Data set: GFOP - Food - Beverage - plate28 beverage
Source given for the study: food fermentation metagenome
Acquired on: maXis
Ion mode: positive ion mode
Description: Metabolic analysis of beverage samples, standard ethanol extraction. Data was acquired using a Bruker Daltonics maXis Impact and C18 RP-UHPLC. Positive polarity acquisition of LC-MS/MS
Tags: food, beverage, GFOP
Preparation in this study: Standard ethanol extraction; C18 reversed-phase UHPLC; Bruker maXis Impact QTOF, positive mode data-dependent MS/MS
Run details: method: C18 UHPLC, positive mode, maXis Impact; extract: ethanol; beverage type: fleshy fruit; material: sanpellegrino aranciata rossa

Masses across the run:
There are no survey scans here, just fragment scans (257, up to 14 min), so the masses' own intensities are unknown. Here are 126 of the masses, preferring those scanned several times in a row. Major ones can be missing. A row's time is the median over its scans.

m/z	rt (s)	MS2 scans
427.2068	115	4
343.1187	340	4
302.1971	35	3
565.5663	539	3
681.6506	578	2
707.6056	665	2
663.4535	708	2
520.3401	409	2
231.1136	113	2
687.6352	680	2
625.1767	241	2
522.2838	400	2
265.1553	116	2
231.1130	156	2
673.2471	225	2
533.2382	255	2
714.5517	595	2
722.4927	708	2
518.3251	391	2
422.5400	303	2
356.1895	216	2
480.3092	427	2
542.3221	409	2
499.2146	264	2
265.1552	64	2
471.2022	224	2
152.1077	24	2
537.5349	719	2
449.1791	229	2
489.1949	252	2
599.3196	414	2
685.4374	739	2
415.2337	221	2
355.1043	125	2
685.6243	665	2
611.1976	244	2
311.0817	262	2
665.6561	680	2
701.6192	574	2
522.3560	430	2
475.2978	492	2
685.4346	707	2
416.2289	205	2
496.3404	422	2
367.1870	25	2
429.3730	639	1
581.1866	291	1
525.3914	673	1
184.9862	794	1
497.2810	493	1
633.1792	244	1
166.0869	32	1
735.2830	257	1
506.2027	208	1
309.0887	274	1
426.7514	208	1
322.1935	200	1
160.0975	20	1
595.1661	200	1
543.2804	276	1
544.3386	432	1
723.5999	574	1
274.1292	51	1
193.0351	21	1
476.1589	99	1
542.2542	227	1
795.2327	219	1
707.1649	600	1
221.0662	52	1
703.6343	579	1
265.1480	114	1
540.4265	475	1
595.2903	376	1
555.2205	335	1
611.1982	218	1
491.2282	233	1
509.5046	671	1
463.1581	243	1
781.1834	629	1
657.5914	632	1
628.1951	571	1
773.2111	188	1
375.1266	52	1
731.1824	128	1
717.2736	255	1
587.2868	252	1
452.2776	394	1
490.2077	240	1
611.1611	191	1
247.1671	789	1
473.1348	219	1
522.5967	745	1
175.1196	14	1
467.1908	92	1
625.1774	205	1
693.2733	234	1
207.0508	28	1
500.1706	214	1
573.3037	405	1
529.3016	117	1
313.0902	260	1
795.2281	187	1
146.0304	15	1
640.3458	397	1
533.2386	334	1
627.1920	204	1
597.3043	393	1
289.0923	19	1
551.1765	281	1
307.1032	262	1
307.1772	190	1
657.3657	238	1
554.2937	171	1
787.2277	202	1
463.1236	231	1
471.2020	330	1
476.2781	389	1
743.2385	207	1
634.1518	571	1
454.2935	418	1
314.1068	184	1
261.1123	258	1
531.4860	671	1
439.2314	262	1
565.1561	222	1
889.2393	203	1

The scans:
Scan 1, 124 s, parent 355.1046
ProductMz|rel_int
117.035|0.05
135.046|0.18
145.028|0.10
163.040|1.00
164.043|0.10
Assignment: Putatively Chlorogenic Acid (C16H18O9, [M+H]+): O=C(C=Cc1ccc(O)c(O)c1)OC1CC(O)(C(=O)O)CC(O)C1O Could also be Cryptochlorogenic acid (O=C(C=Cc1ccc(O)c(O)c1)OC1C(O)CC(O)(C(=O)O)CC1O). Class: Organooxygen compounds.
Peaks: m/z 145.028 C9H5O2+; m/z 163.040 C9H7O3+

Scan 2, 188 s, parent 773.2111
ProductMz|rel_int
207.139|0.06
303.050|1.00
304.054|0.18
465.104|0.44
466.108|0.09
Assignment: Tentatively CC1OC(OCC2OC(Oc3cc(O)c4c(=O)c(OC5OC(CO)C(O)C(O)C5O)c(-c5ccc(O)c(O)c5)oc4c3)C(O)C(O)C2O)C(O)C(O)C1O or a related isomer (C33H40O21, [M+H]+). Confidence 0.53. Likely class: Flavonoids.
Peaks: m/z 207.139 C13H19O2+; m/z 303.050 C15H11O7+; m/z 465.104 C21H21O12+

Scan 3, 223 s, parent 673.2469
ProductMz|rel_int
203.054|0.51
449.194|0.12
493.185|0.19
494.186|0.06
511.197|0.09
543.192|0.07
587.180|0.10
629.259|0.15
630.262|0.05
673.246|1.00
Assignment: Tentatively CC1(C)OC2CC(=O)OCC23C1CC(=O)C1(C)C3CCC(C)(C(OC2OC(CO)C(O)C(O)C2O)c2ccoc2)C12OC2C(=O)O or a related isomer (C32H42O14, [M+Na]+). Confidence 0.55. Likely class: Prenol lipids.
Peaks: m/z 203.054 C6H12NaO6+; m/z 449.194 C25H30NaO6+; m/z 493.185 C26H30NaO8+; m/z 511.197 C26H32NaO9+; m/z 629.259 C31H42NaO12+ (CO2 lost); m/z 673.246 precursor

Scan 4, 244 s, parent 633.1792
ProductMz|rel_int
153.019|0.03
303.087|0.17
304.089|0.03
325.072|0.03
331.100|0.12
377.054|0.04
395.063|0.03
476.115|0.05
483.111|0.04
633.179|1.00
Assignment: [M+Na]+ of C28H34O15; probably Neohesperidin, COc1ccc(C2CC(=O)c3c(O)cc(OC4OC(CO)C(O)C(O)C4OC4OC(C)C(O)C(O)C4O)cc3O2)cc1O or a near isomer. Confidence 0.88. Likely class: Flavonoids.
Possible structures for C28H34O15 [M+Na]+ (probability): 10% Neohesperidin, COc1ccc(C2CC(=O)c3c(O)cc(OC4OC(CO)C(O)C(O)C4OC4OC(C)C(O)C(O)C4O)cc3O2)cc1O; 6% Hesperidin, COc1ccc(C2CC(=O)c3c(O)cc(OC4OC(COC5OC(C)C(O)C(O)C5O)C(O)C(O)C4O)cc3O2)cc1O; 6% COc1cc(C2CC(=O)c3c(O)cc(OC4OC(CO)C(O)C(O)C4OC4OC(C)C(O)C(O)C4O)cc3O2)ccc1O; 6% COc1ccc(C=CC(=O)c2c(O)cc(OC3OC(CO)C(O)C(O)C3OC3OC(C)C(O)C(O)C3O)cc2O)cc1O; 4% Clematin, COc1cc(C2CC(=O)c3c(O)cc(OC4OC(COC5OC(C)C(O)C(O)C5O)C(O)C(O)C4O)cc3O2)ccc1O; 68% none of these
Peaks: m/z 153.019 C7H5O4+; m/z 303.087 C16H15O6+; m/z 325.072 C18H13O6+; m/z 331.100 C12H20NaO9+; m/z 395.063 C17H15O11+; m/z 476.115 C17H25NaO14+•; m/z 483.111 C19H24NaO13+; m/z 633.179 precursor

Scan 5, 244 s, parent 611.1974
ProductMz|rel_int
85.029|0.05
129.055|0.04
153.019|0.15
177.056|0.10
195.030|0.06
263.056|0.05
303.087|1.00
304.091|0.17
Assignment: Appears at about the same time as scan 4, and together they fit one molecule, C28H34O15, as [M+Na]+ there and [M+H]+ here. From this scan alone: Tentatively Hesperidin, COc1ccc(C2CC(=O)c3c(O)cc(OC4OC(COC5OC(C)C(O)C(O)C5O)C(O)C(O)C4O)cc3O2)cc1O or a related isomer (C28H34O15, [M+H]+). Confidence 0.52. Likely class: Flavonoids.
Peaks: m/z 85.029 C4H5O2+; m/z 153.019 C7H5O4+; m/z 177.056 C10H9O3+; m/z 195.030 C9H7O5+; m/z 263.056 C13H11O6+; m/z 303.087 C16H15O6+

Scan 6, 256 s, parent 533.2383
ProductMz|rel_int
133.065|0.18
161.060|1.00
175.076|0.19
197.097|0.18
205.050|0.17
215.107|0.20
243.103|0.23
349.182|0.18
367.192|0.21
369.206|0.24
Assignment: Tentatively Nomilinic acid, CC(=O)OC(CC(=O)O)C1(C)C(C(C)(C)O)CC(=O)C2(C)C1CCC1(C)C(c3ccoc3)OC(=O)C3OC312 or a related isomer (C28H36O10, [M+H]+). Confidence 0.51.
Possible structures for C28H36O10 [M+H]+ (probability): 40% Nomilinic acid, CC(=O)OC(CC(=O)O)C1(C)C(C(C)(C)O)CC(=O)C2(C)C1CCC1(C)C(c3ccoc3)OC(=O)C3OC312; 6% CC(=O)OC(C)(C)C1C(=O)CC2(C)C(CCC3(C)C(c4ccoc4)OC(=O)C4OC432)C1(C)C(O)CC(=O)O; 5% CC(=O)OC1CC2C(C)(C)OC(=O)CC(O)C2(C)C2C(O)CC3(C)C(c4ccoc4)OC(=O)C4OC43C12C; 49% none of these
Peaks: m/z 133.065 C9H9O+; m/z 161.060 C10H9O2+; m/z 175.076 C11H11O2+; m/z 197.097 C14H13O+; m/z 205.050 C11H9O4+; m/z 215.107 C14H15O2+; m/z 243.103 C15H15O3+; m/z 349.182 C23H25O3+; m/z 367.192 C23H27O4+; m/z 369.206 C23H29O4+

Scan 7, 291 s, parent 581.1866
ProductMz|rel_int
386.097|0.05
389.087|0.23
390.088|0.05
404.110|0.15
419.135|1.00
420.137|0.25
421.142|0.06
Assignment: Tentatively COc1ccc(-c2oc3c(OC)c(OC)c(OC)c(OC)c3c(=O)c2OC2OC(CO)C(O)C(O)C2O)cc1OC or a related isomer (C27H32O14, [M+H]+). Confidence 0.51. Likely class: Flavonoids.
Possible structures for C27H32O14 [M+H]+ (probability): 12% COc1ccc(-c2oc3c(OC)c(OC)c(OC)c(OC)c3c(=O)c2OC2OC(CO)C(O)C(O)C2O)cc1OC; 88% none of these
Peaks: m/z 389.087 C19H17O9+; m/z 404.110 C20H20O9+•; m/z 419.135 C21H23O9+

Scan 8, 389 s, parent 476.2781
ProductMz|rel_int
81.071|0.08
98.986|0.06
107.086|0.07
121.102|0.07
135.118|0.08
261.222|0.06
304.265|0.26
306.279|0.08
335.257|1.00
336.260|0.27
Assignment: lysophosphatidylethanolamine; LPE 18:3; C23H42NO7P; [M+H]+. Double-bond position and branching are not determined.
Peaks: m/z 107.086 C8H11+; m/z 121.102 C9H13+; m/z 135.118 C10H15+; m/z 261.222 C18H29O+; m/z 304.265 C20H34NO+; m/z 306.279 C20H36NO+

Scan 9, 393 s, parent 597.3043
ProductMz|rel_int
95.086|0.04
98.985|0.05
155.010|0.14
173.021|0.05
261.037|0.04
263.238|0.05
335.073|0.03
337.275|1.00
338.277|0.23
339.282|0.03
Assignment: A weak lead: LPI 18:2, C27H49O12P, [M+H]+. Confidence 0.67.
Peaks: m/z 95.086 C7H11+; m/z 98.985 H4O4P+; m/z 155.010 C3H8O5P+; m/z 173.021 C3H10O6P+; m/z 261.037 C6H14O9P+; m/z 263.238 C18H31O+; m/z 337.275 C21H37O3+

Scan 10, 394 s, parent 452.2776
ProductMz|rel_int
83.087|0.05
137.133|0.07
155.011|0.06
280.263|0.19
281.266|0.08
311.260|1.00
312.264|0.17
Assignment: [M+H]+ of LPE 16:1, C21H42NO7P (rule-based lipid annotation). Double-bond position and branching are not determined.
Peaks: m/z 83.087 C6H11+; m/z 137.133 C10H17+; m/z 155.011 C3H8O5P+; m/z 280.263 C18H34NO+; m/z 311.260 C19H35O3+

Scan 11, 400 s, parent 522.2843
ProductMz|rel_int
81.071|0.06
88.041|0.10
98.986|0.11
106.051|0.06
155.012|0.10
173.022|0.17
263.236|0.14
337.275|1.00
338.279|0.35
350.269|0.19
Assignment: Probably LPS 18:2, C24H44NO9P, as [M+H]+. Confidence 0.72.
Peaks: m/z 81.071 C6H9+; m/z 106.051 C3H8NO3+; m/z 173.022 C3H10O6P+; m/z 337.275 C21H37O3+; m/z 350.269 C21H36NO3+

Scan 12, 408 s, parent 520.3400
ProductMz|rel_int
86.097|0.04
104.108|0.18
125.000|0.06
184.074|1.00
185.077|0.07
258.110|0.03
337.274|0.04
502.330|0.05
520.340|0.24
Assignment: Level 3: LPC 18:2 | C26H50NO7P | [M+H]+.
Peaks: m/z 104.108 C5H14NO+; m/z 125.000 C2H6O4P+; m/z 184.074 C5H15NO4P+; m/z 502.330 C26H49NO6P+ (H2O lost); m/z 520.340 precursor

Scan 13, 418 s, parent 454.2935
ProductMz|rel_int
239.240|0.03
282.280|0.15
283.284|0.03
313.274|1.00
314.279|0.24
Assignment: Lipid: LPE 16:0 (C21H44NO7P, [M+H]+). The spectrum gives chain length, not branching or attachment site.
Peaks: m/z 282.280 C18H36NO+; m/z 313.274 C19H37O3+

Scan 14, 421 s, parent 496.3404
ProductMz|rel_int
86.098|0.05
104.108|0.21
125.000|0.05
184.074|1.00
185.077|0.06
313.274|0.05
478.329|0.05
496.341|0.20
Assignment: Level 3: LPC 16:0 | C24H50NO7P | [M+H]+.
Peaks: m/z 86.098 C5H12N+; m/z 104.108 C5H14NO+; m/z 125.000 C2H6O4P+; m/z 184.074 C5H15NO4P+; m/z 313.274 C19H37O3+; m/z 478.329 C24H49NO6P+ (H2O lost); m/z 496.341 precursor

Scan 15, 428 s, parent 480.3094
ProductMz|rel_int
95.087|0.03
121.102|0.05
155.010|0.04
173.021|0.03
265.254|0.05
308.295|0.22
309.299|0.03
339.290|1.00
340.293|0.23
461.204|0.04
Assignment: Lipid: LPE 18:1 (C23H46NO7P, [M+H]+). Double-bond position and branching are not determined.
Peaks: m/z 121.102 C9H13+; m/z 265.254 C18H33O+; m/z 308.295 C20H38NO+; m/z 339.290 C21H39O3+

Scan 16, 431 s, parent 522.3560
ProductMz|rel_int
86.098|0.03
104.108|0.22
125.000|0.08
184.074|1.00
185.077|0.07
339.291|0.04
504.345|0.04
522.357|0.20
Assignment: Level 3: LPC 18:1 | C26H52NO7P | [M+H]+.
Peaks: m/z 104.108 C5H14NO+; m/z 125.000 C2H6O4P+; m/z 184.074 C5H15NO4P+; m/z 339.291 C21H39O3+; m/z 522.357 precursor

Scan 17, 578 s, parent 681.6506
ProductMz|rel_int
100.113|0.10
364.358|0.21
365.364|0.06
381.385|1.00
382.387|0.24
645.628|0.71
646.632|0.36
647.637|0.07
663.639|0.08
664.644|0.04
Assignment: Tentatively CCCCCCC(O)CCCCCCCCCCC(=O)NCCCCCCNC(=O)CCCCCCCCCCC(O)CCCCCC or a related isomer (C42H84N2O4, [M+H]+). Confidence 0.51.
Peaks: m/z 100.113 C6H14N+; m/z 364.358 C24H46NO+; m/z 381.385 C24H49N2O+; m/z 645.628 C42H81N2O2+ (2 H2O lost); m/z 663.639 C42H83N2O3+ (H2O lost)

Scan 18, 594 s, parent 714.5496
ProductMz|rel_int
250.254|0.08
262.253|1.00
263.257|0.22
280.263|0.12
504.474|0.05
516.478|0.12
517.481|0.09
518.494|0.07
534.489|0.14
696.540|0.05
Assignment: A weak lead: HexCer 34:2;O3, C40H75NO9, [M+H]+. Confidence 0.53.
Peaks: m/z 250.254 C17H32N+; m/z 262.253 C18H32N+; m/z 280.263 C18H34NO+; m/z 516.478 C34H62NO2+; m/z 517.481 C38H61+; m/z 518.494 C34H64NO2+; m/z 534.489 C34H64NO3+; m/z 696.540 C40H74NO8+ (H2O lost)

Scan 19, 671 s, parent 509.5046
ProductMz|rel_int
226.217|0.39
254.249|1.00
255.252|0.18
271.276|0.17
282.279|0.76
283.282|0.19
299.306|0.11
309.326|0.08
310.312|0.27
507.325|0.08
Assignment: Tentatively N-[2-(tetradecanoylamino)ethyl]hexadecanamide, CCCCCCCCCCCCCCCC(=O)NCCNC(=O)CCCCCCCCCCCCC or a related isomer (C32H64N2O2, [M+H]+). Confidence 0.50. Likely class: Fatty Acyls.
Peaks: m/z 226.217 C14H28NO+; m/z 254.249 C16H32NO+; m/z 271.276 C16H35N2O+; m/z 282.279 C18H36NO+; m/z 299.306 C18H39N2O+; m/z 309.326 C20H41N2+; m/z 310.312 C20H40NO+

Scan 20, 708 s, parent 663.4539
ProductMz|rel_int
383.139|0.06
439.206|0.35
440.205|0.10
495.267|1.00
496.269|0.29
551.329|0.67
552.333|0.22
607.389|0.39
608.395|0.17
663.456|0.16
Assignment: Level 2: Tris(2,4-di-tert-butylphenyl)phosphate | C42H63O4P | [M+H]+ | CC(C)(C)c1ccc(OP(=O)(Oc2ccc(C(C)(C)C)cc2C(C)(C)C)Oc2ccc(C(C)(C)C)cc2C(C)(C)C)c(C(C)(C)C)c1.
Peaks: m/z 439.206 C26H32O4P+; m/z 495.267 C30H40O4P+; m/z 551.329 C34H48O4P+; m/z 663.456 precursor

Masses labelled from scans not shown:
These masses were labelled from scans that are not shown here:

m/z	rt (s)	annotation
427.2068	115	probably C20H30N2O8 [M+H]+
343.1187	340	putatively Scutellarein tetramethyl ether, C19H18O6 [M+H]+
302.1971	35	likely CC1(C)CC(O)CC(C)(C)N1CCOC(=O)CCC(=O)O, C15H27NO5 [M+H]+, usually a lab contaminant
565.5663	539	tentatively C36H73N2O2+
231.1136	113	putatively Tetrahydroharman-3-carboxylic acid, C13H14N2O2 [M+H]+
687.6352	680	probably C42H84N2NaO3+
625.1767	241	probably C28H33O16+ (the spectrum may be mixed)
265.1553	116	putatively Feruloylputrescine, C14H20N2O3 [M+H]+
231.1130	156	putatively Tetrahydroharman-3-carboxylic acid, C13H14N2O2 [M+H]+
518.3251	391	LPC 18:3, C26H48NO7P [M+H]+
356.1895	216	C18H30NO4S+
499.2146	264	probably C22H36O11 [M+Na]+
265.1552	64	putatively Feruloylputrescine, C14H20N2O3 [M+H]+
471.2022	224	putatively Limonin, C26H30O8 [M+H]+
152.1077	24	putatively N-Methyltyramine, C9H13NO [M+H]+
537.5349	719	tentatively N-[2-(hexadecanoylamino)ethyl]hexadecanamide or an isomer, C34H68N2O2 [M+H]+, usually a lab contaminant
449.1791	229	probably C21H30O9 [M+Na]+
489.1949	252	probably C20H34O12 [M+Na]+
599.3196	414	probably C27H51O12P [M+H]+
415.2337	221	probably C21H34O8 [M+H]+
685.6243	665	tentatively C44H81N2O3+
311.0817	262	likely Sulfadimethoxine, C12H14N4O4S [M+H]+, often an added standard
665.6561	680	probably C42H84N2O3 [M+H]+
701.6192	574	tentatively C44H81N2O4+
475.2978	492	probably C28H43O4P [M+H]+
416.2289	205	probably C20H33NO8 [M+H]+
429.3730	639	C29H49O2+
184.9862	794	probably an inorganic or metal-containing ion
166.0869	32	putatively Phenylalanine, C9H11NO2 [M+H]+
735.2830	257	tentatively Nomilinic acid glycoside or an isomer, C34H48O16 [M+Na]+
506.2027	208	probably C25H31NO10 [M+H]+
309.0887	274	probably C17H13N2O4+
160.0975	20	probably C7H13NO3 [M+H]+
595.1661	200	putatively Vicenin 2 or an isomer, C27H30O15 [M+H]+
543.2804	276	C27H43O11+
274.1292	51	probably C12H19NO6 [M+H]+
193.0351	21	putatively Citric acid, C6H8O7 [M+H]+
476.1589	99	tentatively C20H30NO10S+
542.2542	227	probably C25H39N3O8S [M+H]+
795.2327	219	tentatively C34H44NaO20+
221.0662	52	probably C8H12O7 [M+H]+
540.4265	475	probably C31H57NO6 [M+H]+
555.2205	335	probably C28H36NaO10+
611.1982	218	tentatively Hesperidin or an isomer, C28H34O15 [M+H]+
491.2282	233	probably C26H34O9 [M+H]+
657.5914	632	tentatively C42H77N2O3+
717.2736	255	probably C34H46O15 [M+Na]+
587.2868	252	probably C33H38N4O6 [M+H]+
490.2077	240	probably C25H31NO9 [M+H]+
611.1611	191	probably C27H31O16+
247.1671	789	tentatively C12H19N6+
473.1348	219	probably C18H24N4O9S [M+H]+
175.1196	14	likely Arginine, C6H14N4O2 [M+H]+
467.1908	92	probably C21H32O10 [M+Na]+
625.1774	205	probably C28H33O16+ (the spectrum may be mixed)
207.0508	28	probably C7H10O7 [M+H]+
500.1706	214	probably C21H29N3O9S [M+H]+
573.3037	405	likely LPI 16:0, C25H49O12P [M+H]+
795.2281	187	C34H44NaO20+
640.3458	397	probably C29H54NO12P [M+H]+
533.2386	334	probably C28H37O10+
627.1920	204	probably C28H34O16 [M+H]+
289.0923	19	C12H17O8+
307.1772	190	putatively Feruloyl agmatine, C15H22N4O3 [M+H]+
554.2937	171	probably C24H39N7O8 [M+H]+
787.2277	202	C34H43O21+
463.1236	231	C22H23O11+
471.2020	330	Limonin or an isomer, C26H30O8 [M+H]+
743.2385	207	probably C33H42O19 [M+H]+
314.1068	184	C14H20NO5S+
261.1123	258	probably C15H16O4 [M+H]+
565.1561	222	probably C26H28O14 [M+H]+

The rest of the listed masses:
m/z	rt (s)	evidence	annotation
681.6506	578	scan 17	tentatively CCCCCCC(O)CCCCCCCCCCC(=O)NCCCCCCNC(=O)CCCCCCCCCCC(O)CCCCCC or an isomer, C42H84N2O4 [M+H]+, usually a lab contaminant
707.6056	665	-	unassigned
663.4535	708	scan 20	putatively Tris(2,4-di-tert-butylphenyl)phosphate, C42H63O4P [M+H]+, usually a lab contaminant
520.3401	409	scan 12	LPC 18:2, C26H50NO7P [M+H]+
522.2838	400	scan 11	likely LPS 18:2, C24H44NO9P [M+H]+
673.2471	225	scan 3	tentatively CC1(C)OC2CC(=O)OCC23C1CC(=O)C1(C)C3CCC(C)(C(OC2OC(CO)C(O)C(O)C2O)c2ccoc2)C12OC2C(=O)O or an isomer, C32H42O14 [M+Na]+
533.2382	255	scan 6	tentatively Nomilinic acid or an isomer, C28H36O10 [M+H]+
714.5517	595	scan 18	tentatively HexCer 34:2;O3, C40H75NO9 [M+H]+
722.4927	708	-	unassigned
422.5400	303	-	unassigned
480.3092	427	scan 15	LPE 18:1, C23H46NO7P [M+H]+
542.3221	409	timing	probably [M+Na]+ of the molecule that gives 520.3401 (LPC 18:2)
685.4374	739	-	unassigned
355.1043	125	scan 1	putatively Chlorogenic Acid or an isomer, C16H18O9 [M+H]+
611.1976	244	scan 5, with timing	tentatively Hesperidin or an isomer, C28H34O15 [M+H]+, though it may just be [M+H]+ of the molecule that gives 633.1792 (likely Neohesperidin or an isomer)
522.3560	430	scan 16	LPC 18:1, C26H52NO7P [M+H]+
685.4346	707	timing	probably [M+Na]+ of the molecule that gives 663.4535 (putatively Tris(2,4-di-tert-butylphenyl)phosphate), usually a lab contaminant
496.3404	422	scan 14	LPC 16:0, C24H50NO7P [M+H]+
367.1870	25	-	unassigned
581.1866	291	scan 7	tentatively COc1ccc(-c2oc3c(OC)c(OC)c(OC)c(OC)c3c(=O)c2OC2OC(CO)C(O)C(O)C2O)cc1OC or an isomer, C27H32O14 [M+H]+
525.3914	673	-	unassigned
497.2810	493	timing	probably [M+Na]+ of the molecule that gives 475.2978 (C28H43O4P)
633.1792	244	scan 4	likely Neohesperidin or an isomer, C28H34O15 [M+Na]+
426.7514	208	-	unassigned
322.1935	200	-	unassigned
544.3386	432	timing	probably [M+Na]+ of the molecule that gives 522.3560 (LPC 18:1)
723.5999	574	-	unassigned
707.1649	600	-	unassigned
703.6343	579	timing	probably [M+Na]+ of the molecule that gives 681.6506 (C42H84N2O4), usually a lab contaminant
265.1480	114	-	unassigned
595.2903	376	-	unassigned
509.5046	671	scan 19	tentatively N-[2-(tetradecanoylamino)ethyl]hexadecanamide or an isomer, C32H64N2O2 [M+H]+, usually a lab contaminant
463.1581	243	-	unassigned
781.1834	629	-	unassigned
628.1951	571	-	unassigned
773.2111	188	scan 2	tentatively CC1OC(OCC2OC(Oc3cc(O)c4c(=O)c(OC5OC(CO)C(O)C(O)C5O)c(-c5ccc(O)c(O)c5)oc4c3)C(O)C(O)C2O)C(O)C(O)C1O or an isomer, C33H40O21 [M+H]+
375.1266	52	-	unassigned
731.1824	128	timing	probably [2M+Na]+ of the molecule that gives 355.1043 (putatively Chlorogenic Acid or an isomer)
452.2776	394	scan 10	LPE 16:1, C21H42NO7P [M+H]+
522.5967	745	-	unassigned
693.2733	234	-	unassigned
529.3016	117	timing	probably [2M+H]+ of the molecule that gives 265.1553 (putatively Feruloylputrescine)
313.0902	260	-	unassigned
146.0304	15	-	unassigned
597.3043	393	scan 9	tentatively LPI 18:2, C27H49O12P [M+H]+
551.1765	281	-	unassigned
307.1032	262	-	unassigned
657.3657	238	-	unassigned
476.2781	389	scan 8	LPE 18:3, C23H42NO7P [M+H]+
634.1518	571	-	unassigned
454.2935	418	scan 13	LPE 16:0, C21H44NO7P [M+H]+
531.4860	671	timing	probably [M+Na]+ of the molecule that gives 509.5046 (C32H64N2O2), usually a lab contaminant
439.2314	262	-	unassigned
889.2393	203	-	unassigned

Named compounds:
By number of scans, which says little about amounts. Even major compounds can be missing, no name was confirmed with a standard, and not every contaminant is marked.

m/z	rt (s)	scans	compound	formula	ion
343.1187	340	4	putatively Scutellarein tetramethyl ether	C19H18O6	[M+H]+
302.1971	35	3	likely CC1(C)CC(O)CC(C)(C)N1CCOC(=O)CCC(=O)O, usually a lab contaminant	C15H27NO5	[M+H]+
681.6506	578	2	tentatively CCCCCCC(O)CCCCCCCCCCC(=O)NCCCCCCNC(=O)CCCCCCCCCCC(O)CCCCCC or an isomer, usually a lab contaminant	C42H84N2O4	[M+H]+
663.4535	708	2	putatively Tris(2,4-di-tert-butylphenyl)phosphate, usually a lab contaminant	C42H63O4P	[M+H]+
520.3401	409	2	LPC 18:2	C26H50NO7P	[M+H]+
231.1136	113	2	putatively Tetrahydroharman-3-carboxylic acid	C13H14N2O2	[M+H]+
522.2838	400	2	likely LPS 18:2	C24H44NO9P	[M+H]+
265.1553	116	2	putatively Feruloylputrescine	C14H20N2O3	[M+H]+
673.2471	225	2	tentatively CC1(C)OC2CC(=O)OCC23C1CC(=O)C1(C)C3CCC(C)(C(OC2OC(CO)C(O)C(O)C2O)c2ccoc2)C12OC2C(=O)O or an isomer	C32H42O14	[M+Na]+
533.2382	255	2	tentatively Nomilinic acid or an isomer	C28H36O10	[M+H]+
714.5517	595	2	tentatively HexCer 34:2;O3	C40H75NO9	[M+H]+
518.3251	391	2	LPC 18:3	C26H48NO7P	[M+H]+
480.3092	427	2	LPE 18:1	C23H46NO7P	[M+H]+
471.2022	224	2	putatively Limonin	C26H30O8	[M+H]+
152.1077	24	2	putatively N-Methyltyramine	C9H13NO	[M+H]+
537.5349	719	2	tentatively N-[2-(hexadecanoylamino)ethyl]hexadecanamide or an isomer, usually a lab contaminant	C34H68N2O2	[M+H]+
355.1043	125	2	putatively Chlorogenic Acid or an isomer	C16H18O9	[M+H]+
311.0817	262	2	likely Sulfadimethoxine, often an added standard	C12H14N4O4S	[M+H]+
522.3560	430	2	LPC 18:1	C26H52NO7P	[M+H]+
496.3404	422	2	LPC 16:0	C24H50NO7P	[M+H]+
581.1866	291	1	tentatively COc1ccc(-c2oc3c(OC)c(OC)c(OC)c(OC)c3c(=O)c2OC2OC(CO)C(O)C(O)C2O)cc1OC or an isomer	C27H32O14	[M+H]+
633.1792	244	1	likely Neohesperidin or an isomer	C28H34O15	[M+Na]+
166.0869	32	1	putatively Phenylalanine	C9H11NO2	[M+H]+
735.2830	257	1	tentatively Nomilinic acid glycoside or an isomer	C34H48O16	[M+Na]+
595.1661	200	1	putatively Vicenin 2 or an isomer	C27H30O15	[M+H]+
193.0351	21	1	putatively Citric acid	C6H8O7	[M+H]+
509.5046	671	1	tentatively N-[2-(tetradecanoylamino)ethyl]hexadecanamide or an isomer, usually a lab contaminant	C32H64N2O2	[M+H]+
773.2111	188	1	tentatively CC1OC(OCC2OC(Oc3cc(O)c4c(=O)c(OC5OC(CO)C(O)C(O)C5O)c(-c5ccc(O)c(O)c5)oc4c3)C(O)C(O)C2O)C(O)C(O)C1O or an isomer	C33H40O21	[M+H]+
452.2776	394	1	LPE 16:1	C21H42NO7P	[M+H]+
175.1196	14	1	likely Arginine	C6H14N4O2	[M+H]+
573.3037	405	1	likely LPI 16:0	C25H49O12P	[M+H]+
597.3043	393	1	tentatively LPI 18:2	C27H49O12P	[M+H]+
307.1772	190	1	putatively Feruloyl agmatine	C15H22N4O3	[M+H]+
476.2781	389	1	LPE 18:3	C23H42NO7P	[M+H]+
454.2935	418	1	LPE 16:0	C21H44NO7P	[M+H]+